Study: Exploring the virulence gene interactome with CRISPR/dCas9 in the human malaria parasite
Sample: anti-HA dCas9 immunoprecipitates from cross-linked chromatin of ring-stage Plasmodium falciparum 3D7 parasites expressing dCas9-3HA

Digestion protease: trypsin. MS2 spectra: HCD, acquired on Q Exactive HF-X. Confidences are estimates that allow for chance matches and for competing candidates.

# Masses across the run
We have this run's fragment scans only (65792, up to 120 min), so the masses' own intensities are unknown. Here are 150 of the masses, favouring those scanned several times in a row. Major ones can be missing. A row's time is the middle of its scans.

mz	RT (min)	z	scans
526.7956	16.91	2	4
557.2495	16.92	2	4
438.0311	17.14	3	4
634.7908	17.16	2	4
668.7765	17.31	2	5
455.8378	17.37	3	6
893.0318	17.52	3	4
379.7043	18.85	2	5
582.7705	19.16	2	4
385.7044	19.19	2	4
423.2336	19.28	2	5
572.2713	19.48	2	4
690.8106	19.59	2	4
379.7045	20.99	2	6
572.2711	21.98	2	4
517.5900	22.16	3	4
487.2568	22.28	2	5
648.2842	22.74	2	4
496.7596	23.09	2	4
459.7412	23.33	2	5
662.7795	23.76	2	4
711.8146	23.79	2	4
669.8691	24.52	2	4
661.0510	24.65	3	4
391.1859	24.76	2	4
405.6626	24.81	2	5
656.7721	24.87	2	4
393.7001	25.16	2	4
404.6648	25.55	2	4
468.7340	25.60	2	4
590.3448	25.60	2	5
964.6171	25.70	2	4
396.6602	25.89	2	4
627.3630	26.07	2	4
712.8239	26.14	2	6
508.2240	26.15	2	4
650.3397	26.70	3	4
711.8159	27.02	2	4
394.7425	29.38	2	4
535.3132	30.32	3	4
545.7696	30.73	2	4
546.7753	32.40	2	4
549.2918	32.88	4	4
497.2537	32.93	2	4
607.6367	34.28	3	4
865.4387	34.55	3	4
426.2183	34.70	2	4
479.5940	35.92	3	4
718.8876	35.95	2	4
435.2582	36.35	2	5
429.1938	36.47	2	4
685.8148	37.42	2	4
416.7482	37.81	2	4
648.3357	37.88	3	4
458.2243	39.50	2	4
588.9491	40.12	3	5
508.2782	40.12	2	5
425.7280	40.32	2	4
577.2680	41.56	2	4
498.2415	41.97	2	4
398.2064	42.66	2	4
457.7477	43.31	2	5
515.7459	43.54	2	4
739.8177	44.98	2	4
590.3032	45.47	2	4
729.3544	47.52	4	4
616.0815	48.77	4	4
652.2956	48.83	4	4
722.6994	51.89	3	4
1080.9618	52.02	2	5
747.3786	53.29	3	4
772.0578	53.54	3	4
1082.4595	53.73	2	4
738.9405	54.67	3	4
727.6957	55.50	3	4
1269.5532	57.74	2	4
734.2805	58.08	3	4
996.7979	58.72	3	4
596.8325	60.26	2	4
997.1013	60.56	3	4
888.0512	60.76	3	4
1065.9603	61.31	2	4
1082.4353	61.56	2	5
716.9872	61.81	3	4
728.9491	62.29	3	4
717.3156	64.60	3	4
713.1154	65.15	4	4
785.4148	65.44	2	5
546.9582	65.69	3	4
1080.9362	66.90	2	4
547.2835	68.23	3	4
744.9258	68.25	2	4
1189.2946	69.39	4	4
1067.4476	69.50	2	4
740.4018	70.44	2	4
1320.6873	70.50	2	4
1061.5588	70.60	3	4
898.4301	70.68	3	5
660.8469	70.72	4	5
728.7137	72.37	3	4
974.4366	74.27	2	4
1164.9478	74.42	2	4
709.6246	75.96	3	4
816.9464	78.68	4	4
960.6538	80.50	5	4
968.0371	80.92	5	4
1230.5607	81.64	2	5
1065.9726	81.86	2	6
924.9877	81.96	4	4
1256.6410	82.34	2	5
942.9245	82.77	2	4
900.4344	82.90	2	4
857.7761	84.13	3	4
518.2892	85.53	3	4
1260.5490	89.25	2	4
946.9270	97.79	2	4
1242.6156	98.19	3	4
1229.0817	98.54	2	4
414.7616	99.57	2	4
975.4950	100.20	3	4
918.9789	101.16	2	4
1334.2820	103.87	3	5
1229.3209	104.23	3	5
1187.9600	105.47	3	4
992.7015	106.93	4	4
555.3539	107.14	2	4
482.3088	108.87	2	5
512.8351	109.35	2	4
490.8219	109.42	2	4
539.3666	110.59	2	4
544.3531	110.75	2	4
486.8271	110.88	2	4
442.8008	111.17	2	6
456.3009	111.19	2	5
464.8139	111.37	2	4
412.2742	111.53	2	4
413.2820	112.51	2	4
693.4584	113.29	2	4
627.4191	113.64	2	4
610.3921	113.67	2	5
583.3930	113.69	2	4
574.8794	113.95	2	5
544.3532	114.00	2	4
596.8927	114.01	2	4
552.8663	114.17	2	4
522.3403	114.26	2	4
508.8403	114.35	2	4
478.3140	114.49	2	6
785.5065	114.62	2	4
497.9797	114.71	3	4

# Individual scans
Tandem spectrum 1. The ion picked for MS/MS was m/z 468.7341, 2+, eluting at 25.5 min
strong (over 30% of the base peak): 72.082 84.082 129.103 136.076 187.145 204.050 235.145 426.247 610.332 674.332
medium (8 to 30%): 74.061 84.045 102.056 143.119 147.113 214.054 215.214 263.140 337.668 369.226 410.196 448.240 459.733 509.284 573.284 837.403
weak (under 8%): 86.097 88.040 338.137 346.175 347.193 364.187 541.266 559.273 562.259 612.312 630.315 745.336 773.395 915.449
Ions assigned: 72.08 (V immonium), 74.06 (T immonium), 136.08 (Y immonium), 235.15 (a2), 263.14 (b2), 337.67 (y6++), 346.18 (b3-H2O), 364.19 (b3), 369.23 (y3), 410.20 (y7-H2O++), 426.25 (y4), 459.73 (prec-H2O++), 509.28 (y5-CH4SO), 573.28 (y5), 610.33 (y6-CH4SO), 674.33 (y6), 773.40 (y7-CH4SO), 837.40 (y7)
Plausible peptides: {"VYTM[+15.9949]GPPR": 0.99}

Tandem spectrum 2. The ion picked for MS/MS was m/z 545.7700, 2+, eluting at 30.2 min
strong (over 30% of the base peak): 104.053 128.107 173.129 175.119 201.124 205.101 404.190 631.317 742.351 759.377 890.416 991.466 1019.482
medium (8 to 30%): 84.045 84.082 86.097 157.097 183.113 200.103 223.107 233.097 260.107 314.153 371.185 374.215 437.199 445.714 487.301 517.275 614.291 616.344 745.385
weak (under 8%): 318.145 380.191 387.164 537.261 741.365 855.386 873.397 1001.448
Ions assigned: 84.05 (Q-NH3 immonium), 86.10 (L/I immonium), 104.05 (M immonium), 173.13 (a2), 175.12 (y1), 183.11 (b2-H2O), 201.12 (b2), 205.10 (int TM-CO), 233.10 (int TM), 260.11 (int MQ), 314.15 (b3-H2O), 371.19 (y6-H2O++), 380.19 (y6++), 387.16 (y3-NH3), 404.19 (y3), 437.20 (y7-NH3++), 445.71 (y7++), 517.28 (y4), 537.26 (prec-NH3++), 614.29 (y5-NH3), 631.32 (y5), 741.37 (y6-H2O), 742.35 (y6-NH3), 759.38 (y6), 873.40 (y7-NH3), 890.42 (y7), 991.47 (y8)
Plausible peptides: {"VTMQNLNDR": 0.99}
Protein: Keratin, type I cytoskeletal 10 (KRT10, P13645, Homo sapiens) (or a close relative), a common contaminant

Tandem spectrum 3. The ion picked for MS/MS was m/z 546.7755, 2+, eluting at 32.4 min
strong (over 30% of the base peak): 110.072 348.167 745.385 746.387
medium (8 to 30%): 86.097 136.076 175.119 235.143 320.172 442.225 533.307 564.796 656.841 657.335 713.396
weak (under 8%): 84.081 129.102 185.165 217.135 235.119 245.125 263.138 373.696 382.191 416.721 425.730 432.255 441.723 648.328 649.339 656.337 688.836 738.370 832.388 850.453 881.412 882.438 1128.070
Ions assigned: 86.10 (L/I immonium), 110.07 (H immonium), 175.12 (y1), 235.12 (int HP), 245.13 (y2-NH3), 320.17 (a3), 348.17 (b3), 432.26 (y4), 441.72 (y8++), 533.31 (y5), 648.33 (y6), 745.39 (y7), 882.44 (y8)
Plausible peptides: {"[-17.0265]-QVHPDTGISR": 0.99}
Protein: Histone H2B (PF3D7_1105100, Q8IIV1)

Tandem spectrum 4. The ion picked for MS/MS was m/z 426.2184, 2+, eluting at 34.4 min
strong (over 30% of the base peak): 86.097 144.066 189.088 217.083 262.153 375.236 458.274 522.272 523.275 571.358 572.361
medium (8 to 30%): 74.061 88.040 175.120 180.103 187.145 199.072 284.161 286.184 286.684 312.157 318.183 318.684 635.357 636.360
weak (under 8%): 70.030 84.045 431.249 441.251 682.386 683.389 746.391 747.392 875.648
Ions assigned: 74.06 (T immonium), 86.10 (L/I immonium), 88.04 (a1), 175.12 (y1), 189.09 (a2), 199.07 (b2-H2O), 217.08 (b2), 262.15 (y2), 286.18 (y5-CH4SO++), 312.16 (b3-H2O), 318.18 (y5++), 375.24 (y3), 458.27 (y4-CH4SO), 522.27 (y4), 571.36 (y5-CH4SO), 635.36 (y5)
Plausible peptides: {"DTLM[+15.9949]ISR": 0.99}

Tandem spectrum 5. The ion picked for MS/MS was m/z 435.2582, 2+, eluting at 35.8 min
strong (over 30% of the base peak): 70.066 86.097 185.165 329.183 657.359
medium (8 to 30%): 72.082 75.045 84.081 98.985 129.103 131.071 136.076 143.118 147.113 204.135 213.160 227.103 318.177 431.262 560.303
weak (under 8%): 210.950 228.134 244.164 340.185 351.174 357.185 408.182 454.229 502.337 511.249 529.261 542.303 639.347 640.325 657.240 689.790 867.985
Ions assigned: 70.07 (P immonium), 72.08 (V immonium), 84.08 (K-NH3 immonium), 86.10 (L/I immonium), 129.10 (y1-H2O), 147.11 (y1), 185.17 (a2), 204.14 (y2), 213.16 (b2), 227.10 (int PE), 228.13 (int LN), 318.18 (y3), 329.18 (y6++), 340.19 (int LPE), 431.26 (y4), 454.23 (int PELN), 511.25 (int PELNG), 560.30 (y5), 639.35 (y6-H2O), 640.33 (y6-NH3), 657.36 (y6)
Plausible peptides: {"VLPELNGK": 0.99}
Protein: Glyceraldehyde-3-phosphate dehydrogenase (PF3D7_1462800, Q8IKK7)

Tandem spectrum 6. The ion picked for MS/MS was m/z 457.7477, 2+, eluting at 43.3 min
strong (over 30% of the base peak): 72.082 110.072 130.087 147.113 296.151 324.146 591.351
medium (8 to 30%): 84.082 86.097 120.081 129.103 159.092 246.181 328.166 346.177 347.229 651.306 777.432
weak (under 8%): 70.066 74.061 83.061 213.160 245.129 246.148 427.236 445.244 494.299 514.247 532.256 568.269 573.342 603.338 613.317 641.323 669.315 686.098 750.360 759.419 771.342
Ions assigned: 70.07 (P immonium), 72.08 (V immonium), 74.06 (T immonium), 84.08 (K-NH3 immonium), 110.07 (H immonium), 120.08 (F immonium), 129.10 (y1-H2O), 130.09 (y1-NH3), 147.11 (y1), 159.09 (W immonium), 245.13 (int PF), 246.18 (y2), 296.15 (a2), 324.15 (b2), 328.17 (int PFT-H2O), 346.18 (int PFT), 347.23 (y3), 445.24 (int PFTV), 494.30 (y4), 532.26 (int WPFT), 568.27 (b4), 573.34 (y5-H2O), 591.35 (y5), 641.32 (a5), 651.31 (b5-H2O), 669.32 (b5), 759.42 (y6-H2O), 777.43 (y6)
Plausible peptides: {"HWPFTVK": 0.99}
Protein: Heat shock 70 kDa protein (P11144)

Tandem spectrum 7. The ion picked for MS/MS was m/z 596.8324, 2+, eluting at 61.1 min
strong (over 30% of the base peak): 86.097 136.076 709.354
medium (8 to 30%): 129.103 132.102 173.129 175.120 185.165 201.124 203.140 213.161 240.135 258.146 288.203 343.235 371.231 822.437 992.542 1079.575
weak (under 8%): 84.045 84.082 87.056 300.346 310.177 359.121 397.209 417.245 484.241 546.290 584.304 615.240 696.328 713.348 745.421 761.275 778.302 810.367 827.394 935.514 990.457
Ions assigned: 84.05 (E-H2O immonium), 86.10 (L/I immonium), 136.08 (Y immonium), 173.13 (a2), 175.12 (y1), 201.12 (b2), 240.14 (b3-H2O), 258.15 (b3), 288.20 (y2), 343.24 (a4), 371.23 (b4), 417.25 (y3), 546.29 (y4), 709.35 (y5), 822.44 (y6), 935.51 (y7), 992.54 (y8), 1079.58 (y9)
Plausible peptides: {"ISGLIYEEIR": 0.99}
Protein: Histone H4 (PF3D7_1105000, Q8IIV2)

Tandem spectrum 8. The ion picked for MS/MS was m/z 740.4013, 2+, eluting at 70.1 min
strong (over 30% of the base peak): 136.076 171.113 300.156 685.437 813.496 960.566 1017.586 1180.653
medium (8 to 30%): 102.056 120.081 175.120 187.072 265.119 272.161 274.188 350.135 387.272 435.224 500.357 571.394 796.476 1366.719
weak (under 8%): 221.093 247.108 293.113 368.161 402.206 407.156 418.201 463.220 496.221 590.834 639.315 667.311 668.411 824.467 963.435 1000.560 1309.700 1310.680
Ions assigned: 102.06 (E immonium), 120.08 (F immonium), 136.08 (Y immonium), 171.11 (b2), 175.12 (y1), 187.07 (int GE), 221.09 (int YG), 265.12 (int EY-CO), 272.16 (a3), 274.19 (y2), 293.11 (int EY), 300.16 (b3), 350.14 (int GEY), 368.16 (int YGF), 387.27 (y3), 407.16 (int GEYG), 435.22 (a4), 463.22 (b4), 496.22 (int YGFQ), 500.36 (y4), 571.39 (y5), 590.83 (y10++), 639.32 (a6), 667.31 (b6), 668.41 (y6-NH3), 685.44 (y6), 796.48 (y7-NH3), 813.50 (y7), 960.57 (y8), 1000.56 (y9-NH3), 1017.59 (y9), 1180.65 (y10), 1309.70 (y11), 1366.72 (y12)
Plausible peptides: {"LGEYGFQNALIVR": 0.99}
Protein: Albumin (ALB, P02769, Bos taurus), a common contaminant

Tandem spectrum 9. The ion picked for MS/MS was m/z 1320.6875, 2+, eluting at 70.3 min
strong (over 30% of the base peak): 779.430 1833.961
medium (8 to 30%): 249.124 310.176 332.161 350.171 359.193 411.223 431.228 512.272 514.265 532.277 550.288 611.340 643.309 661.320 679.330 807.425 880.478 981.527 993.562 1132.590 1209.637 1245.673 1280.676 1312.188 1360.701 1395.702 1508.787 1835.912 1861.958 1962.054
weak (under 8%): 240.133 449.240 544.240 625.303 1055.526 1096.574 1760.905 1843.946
Ions assigned: 249.12 (b2), 310.18 (y2), 332.16 (b3-H2O), 350.17 (b3), 359.19 (int TEK), 411.22 (y3), 431.23 (b4-H2O), 449.24 (b4), 512.27 (y4), 532.28 (b5-H2O), 550.29 (b5), 611.34 (y5), 661.32 (b6-H2O), 679.33 (b6), 779.43 (y7), 807.43 (b7), 880.48 (y8), 981.53 (y18++), 993.56 (y9), 1096.57 (y20++), 1132.59 (b10), 1209.64 (y11), 1245.67 (b11), 1280.68 (y12), 1360.70 (b12), 1395.70 (y13), 1508.79 (y14), 1760.91 (b16), 1833.96 (y17), 1843.95 (b17-H2O), 1861.96 (b17), 1962.05 (y18)
Plausible peptides: {"TFTVTEKPEVIDASELTPAVTTYK": 0.99}
Protein: Immunoglobulin G-binding protein G (spg, P06654, Streptococcus sp.), a common contaminant

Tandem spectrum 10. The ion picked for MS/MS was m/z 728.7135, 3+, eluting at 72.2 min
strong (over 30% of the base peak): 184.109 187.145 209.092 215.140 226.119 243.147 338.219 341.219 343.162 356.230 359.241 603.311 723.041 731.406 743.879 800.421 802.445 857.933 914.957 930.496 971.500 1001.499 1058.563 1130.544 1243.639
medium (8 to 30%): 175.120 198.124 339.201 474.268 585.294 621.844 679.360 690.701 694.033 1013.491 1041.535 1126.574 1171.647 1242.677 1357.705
Ions assigned: 175.12 (y1), 226.12 (b2-NH3), 243.15 (b2), 338.22 (b3-H2O), 339.20 (b3-NH3), 343.16 (int LND), 356.23 (b3), 359.24 (y3), 474.27 (y4), 585.29 (b5), 603.31 (y5), 621.84 (y11++), 679.36 (y12++), 690.70 (y18+++), 723.04 (prec-NH3+++), 731.41 (y6), 743.88 (y13++), 800.42 (y14++), 802.45 (y7), 857.93 (y15++), 914.96 (y16++), 930.50 (y8), 971.50 (y17++), 1013.49 (b9), 1041.54 (y9-NH3), 1058.56 (y9), 1126.57 (b10), 1171.65 (y10), 1242.68 (y11), 1357.71 (y12)
Plausible peptides: {"NKLNDLEDALQQAKEDLAR": 0.99}
Protein: Keratin, type II cytoskeletal 1 (KRT1, P04264, Homo sapiens) (or a close relative), a common contaminant

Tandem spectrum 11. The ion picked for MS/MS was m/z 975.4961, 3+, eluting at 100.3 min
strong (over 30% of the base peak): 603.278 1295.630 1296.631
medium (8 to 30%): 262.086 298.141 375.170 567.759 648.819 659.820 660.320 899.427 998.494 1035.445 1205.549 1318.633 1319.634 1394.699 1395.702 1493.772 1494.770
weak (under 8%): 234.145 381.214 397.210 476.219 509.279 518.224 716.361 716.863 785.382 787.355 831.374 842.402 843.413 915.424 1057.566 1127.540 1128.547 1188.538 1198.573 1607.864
Ions assigned: 234.15 (y2), 262.09 (b2), 298.14 (int PAE), 375.17 (b3), 381.21 (y3), 397.21 (int VPAE), 476.22 (b4), 509.28 (y5), 785.38 (y7), 831.37 (b8-H2O), 842.40 (y8), 843.41 (y8 13C), 899.43 (y9), 998.49 (y10), 1035.45 (b10), 1127.54 (y11), 1128.55 (y11 13C), 1198.57 (y12), 1205.55 (b12), 1295.63 (y13), 1296.63 (y13 13C), 1318.63 (b13), 1319.63 (b13 13C), 1394.70 (y14), 1395.70 (y14 13C), 1493.77 (y15), 1494.77 (y15 13C)
Plausible peptides: {"NM[+15.9949]ITGTSQADVALLVVPAEVGGFEGAFSK": 0.99}
Protein: Elongation factor 1-alpha (PF3D7_1357000, Q8I0P6)

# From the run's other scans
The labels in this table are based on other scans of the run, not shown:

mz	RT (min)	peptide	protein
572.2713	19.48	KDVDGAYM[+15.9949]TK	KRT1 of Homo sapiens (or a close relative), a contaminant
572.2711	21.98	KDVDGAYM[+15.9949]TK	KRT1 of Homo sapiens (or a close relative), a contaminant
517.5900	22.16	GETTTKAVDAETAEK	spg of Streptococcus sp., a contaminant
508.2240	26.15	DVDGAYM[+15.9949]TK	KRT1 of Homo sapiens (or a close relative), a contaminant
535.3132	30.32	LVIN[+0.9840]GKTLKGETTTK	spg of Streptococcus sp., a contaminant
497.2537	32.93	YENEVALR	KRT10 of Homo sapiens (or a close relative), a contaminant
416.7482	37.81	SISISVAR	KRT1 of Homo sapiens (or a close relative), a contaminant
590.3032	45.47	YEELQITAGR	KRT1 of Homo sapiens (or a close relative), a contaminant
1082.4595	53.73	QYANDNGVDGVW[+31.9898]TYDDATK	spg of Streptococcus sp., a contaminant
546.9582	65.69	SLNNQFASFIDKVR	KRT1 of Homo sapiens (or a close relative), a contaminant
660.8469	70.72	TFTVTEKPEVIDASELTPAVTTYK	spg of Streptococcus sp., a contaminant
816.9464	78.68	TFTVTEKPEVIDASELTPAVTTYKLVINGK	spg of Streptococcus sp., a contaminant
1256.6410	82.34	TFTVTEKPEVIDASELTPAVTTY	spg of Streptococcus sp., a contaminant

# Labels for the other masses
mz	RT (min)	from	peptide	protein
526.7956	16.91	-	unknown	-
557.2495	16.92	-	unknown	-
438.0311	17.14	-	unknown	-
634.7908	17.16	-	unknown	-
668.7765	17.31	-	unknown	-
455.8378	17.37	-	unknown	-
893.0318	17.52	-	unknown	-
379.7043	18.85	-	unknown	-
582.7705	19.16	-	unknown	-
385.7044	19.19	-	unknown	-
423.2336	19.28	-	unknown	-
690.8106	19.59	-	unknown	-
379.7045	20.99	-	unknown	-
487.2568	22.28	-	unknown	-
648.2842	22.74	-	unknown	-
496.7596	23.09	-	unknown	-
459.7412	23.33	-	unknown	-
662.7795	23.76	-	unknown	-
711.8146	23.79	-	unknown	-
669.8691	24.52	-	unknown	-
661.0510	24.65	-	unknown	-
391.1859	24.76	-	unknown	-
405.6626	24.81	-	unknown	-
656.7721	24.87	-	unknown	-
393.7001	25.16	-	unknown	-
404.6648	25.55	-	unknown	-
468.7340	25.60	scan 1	VYTM[+15.9949]GPPR	-
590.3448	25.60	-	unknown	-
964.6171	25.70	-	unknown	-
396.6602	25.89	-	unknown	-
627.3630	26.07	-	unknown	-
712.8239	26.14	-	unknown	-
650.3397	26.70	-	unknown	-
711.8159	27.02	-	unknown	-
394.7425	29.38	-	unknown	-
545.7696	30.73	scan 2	VTMQNLNDR	KRT10 of Homo sapiens (or a close relative), a contaminant
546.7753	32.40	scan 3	[-17.0265]-QVHPDTGISR	Histone H2B (Q8IIV1)
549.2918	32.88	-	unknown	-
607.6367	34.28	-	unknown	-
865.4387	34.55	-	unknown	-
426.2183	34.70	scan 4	DTLM[+15.9949]ISR	-
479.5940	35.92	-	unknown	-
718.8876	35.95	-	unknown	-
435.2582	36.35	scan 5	VLPELNGK	Glyceraldehyde-3-phosphate dehydrogenase (Q8IKK7)
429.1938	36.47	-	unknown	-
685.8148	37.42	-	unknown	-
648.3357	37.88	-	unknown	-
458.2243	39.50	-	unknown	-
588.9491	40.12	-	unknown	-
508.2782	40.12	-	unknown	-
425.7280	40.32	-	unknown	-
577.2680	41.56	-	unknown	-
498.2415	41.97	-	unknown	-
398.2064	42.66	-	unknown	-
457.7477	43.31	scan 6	HWPFTVK	Heat shock 70 kDa protein (P11144)
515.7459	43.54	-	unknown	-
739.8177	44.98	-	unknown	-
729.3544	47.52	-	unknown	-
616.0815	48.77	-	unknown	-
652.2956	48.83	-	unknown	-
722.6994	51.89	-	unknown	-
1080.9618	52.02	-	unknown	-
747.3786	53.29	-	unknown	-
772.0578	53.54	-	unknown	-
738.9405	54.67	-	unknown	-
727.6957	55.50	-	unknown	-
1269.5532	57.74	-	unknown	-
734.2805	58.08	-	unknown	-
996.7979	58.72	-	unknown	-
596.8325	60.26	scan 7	ISGLIYEEIR	Histone H4 (Q8IIV2)
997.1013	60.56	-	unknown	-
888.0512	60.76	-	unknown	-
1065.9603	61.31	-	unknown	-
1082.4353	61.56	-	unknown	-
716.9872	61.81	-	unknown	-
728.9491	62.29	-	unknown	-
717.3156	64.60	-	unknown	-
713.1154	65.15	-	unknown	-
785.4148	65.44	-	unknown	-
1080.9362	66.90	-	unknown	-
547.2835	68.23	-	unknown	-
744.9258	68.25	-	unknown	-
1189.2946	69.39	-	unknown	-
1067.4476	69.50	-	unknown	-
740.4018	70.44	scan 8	LGEYGFQNALIVR	ALB of Bos taurus, a contaminant
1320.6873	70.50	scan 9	TFTVTEKPEVIDASELTPAVTTYK	spg of Streptococcus sp., a contaminant
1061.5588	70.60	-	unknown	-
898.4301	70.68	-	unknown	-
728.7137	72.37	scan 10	NKLNDLEDALQQAKEDLAR	KRT1 of Homo sapiens (or a close relative), a contaminant
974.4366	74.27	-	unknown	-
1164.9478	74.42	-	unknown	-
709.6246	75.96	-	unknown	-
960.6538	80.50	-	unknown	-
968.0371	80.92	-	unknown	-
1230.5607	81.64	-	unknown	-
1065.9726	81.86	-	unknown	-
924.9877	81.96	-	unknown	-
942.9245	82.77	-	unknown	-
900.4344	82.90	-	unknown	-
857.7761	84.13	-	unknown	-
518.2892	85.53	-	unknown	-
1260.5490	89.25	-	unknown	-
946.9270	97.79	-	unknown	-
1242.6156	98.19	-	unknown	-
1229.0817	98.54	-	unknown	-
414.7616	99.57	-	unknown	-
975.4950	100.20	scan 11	NM[+15.9949]ITGTSQADVALLVVPAEVGGFEGAFSK	Elongation factor 1-alpha (Q8I0P6)
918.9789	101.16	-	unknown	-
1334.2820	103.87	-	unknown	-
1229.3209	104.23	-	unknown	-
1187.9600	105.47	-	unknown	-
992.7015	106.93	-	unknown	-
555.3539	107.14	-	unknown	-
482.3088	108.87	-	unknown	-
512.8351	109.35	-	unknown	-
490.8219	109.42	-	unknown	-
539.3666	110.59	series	likely an ethoxylated polymer, in a series 44.026 Da apart in neutral mass	-
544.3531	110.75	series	likely an ethoxylated polymer, in a series 44.026 Da apart in neutral mass	-
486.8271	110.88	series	likely an ethoxylated polymer, in a series 44.026 Da apart in neutral mass	-
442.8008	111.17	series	likely an ethoxylated polymer, in a series 44.026 Da apart in neutral mass	-
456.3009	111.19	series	likely an ethoxylated polymer, in a series 44.026 Da apart in neutral mass	-
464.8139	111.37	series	likely an ethoxylated polymer, in a series 44.026 Da apart in neutral mass	-
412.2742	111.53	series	likely an ethoxylated polymer, in a series 44.026 Da apart in neutral mass	-
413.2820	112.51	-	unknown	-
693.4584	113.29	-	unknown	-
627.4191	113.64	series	likely an ethoxylated polymer, in a series 44.026 Da apart in neutral mass	-
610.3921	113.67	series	likely an ethoxylated polymer, in a series 44.026 Da apart in neutral mass	-
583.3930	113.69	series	likely an ethoxylated polymer, in a series 44.026 Da apart in neutral mass	-
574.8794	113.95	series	likely an ethoxylated polymer, in a series 44.026 Da apart in neutral mass	-
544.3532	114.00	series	likely an ethoxylated polymer, in a series 44.026 Da apart in neutral mass	-
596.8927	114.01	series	likely an ethoxylated polymer, in a series 44.026 Da apart in neutral mass	-
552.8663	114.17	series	likely an ethoxylated polymer, in a series 44.026 Da apart in neutral mass	-
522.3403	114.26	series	likely an ethoxylated polymer, in a series 44.026 Da apart in neutral mass	-
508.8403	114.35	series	likely an ethoxylated polymer, in a series 44.026 Da apart in neutral mass	-
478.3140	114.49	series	likely an ethoxylated polymer, in a series 44.026 Da apart in neutral mass	-
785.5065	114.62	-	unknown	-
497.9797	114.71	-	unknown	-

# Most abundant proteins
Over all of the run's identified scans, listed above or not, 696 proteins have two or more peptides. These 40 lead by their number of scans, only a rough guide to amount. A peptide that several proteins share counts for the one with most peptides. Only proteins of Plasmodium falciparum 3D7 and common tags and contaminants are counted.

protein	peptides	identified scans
Immunoglobulin G-binding protein G (spg, P06654, Streptococcus sp.), a common contaminant	112	1114
Keratin, type I cytoskeletal 10 (KRT10, P13645, Homo sapiens), a common contaminant	66	240
Keratin, type II cytoskeletal 1 (KRT1, P04264, Homo sapiens), a common contaminant	83	216
Keratin, type II cytoskeletal 2 epidermal (KRT2, P35908, Homo sapiens), a common contaminant	67	130
Complement C3 (C3, Q2UVX4, Bos taurus), a common contaminant	76	124
Alpha-2-macroglobulin (A2M, Q7SIH1, Bos taurus), a common contaminant	57	106
Hemoglobin subunit alpha (HBA, P01966, Bos taurus), a common contaminant	16	104
Merozoite surface protein 1 (MSP1, Q8I0U8)	68	93
Elongation factor 1-alpha (PF3D7_1357000, Q8I0P6)	35	85
Histone H2B (PF3D7_1105100, Q8IIV1)	21	77
Heat shock protein 70 (PF3D7_1134000, Q8II24)	43	71
High molecular weight rhoptry protein 2 (RhopH2, C0H571)	48	63
Histone H4 (PF3D7_1105000, Q8IIV2)	17	62
Glyceraldehyde-3-phosphate dehydrogenase (PF3D7_1462800, Q8IKK7)	21	60
Heat shock 70 kDa protein (P11144)	34	56
Hemoglobin subunit beta (HBB, P02070, Bos taurus), a common contaminant	14	55
Albumin (ALB, P02769, Bos taurus), a common contaminant	23	51
Keratin, type II cytoskeletal 5 (KRT5, P13647, Homo sapiens), a common contaminant	35	49
Apolipoprotein A-I (APOA1, P15497, Bos taurus), a common contaminant	31	48
Endoplasmic reticulum chaperone BIP (PF3D7_0917900, Q8I2X4)	29	43
Actin-1 (ACT1, Q8I4X0)	23	43
Heat shock protein 90 (PF3D7_0708400, Q8IC05)	29	42
Acyl-CoA synthetase (PF3D7_0731600, Q8I6Z1)	26	40
Rhoptry neck protein 3 (PF3D7_1252100, Q8I4R5)	34	38
Keratin, type I cytoskeletal 14 (KRT14, P02533, Homo sapiens), a common contaminant	27	38
Alpha-1-antiproteinase (SERPINA1, P34955, Bos taurus), a common contaminant	22	38
RNA helicase (PF3D7_1468700, Q8IKF0)	20	37
Inter-alpha-trypsin inhibitor heavy chain H4 (ITIH4, Q3T052, Bos taurus), a common contaminant	24	34
Rhoptry-associated protein 1 (PF3D7_1410400, Q8ILZ1)	24	34
PRE-binding protein (PF3D7_1011800, Q8IJS7)	30	33
Keratin, type I cytoskeletal 9 (KRT9, P35527, Homo sapiens), a common contaminant	24	31
S-adenosylmethionine synthase (PF3D7_0922200, Q7K6A4)	20	31
Antithrombin-III (SERPINC1, P41361, Bos taurus), a common contaminant	19	31
Large ribosomal subunit protein uL4 (PF3D7_0507100, Q8I431)	22	29
Phosphoglycerate kinase (PGK, P27362)	23	28
Cytoadherence linked asexual protein 9 (PF3D7_0935800, Q8I2G2)	22	28
Trypsin (P00761, Sus scrofa), a common contaminant	6	28
Cytoadherence-linked asexual protein 3.1 (CLAG3.1, O77310)	24	27
Gelsolin (GSN, Q3SX14, Bos taurus), a common contaminant	21	27
40S ribosomal protein S3 (PF3D7_1465900, Q8IKH8)	19	26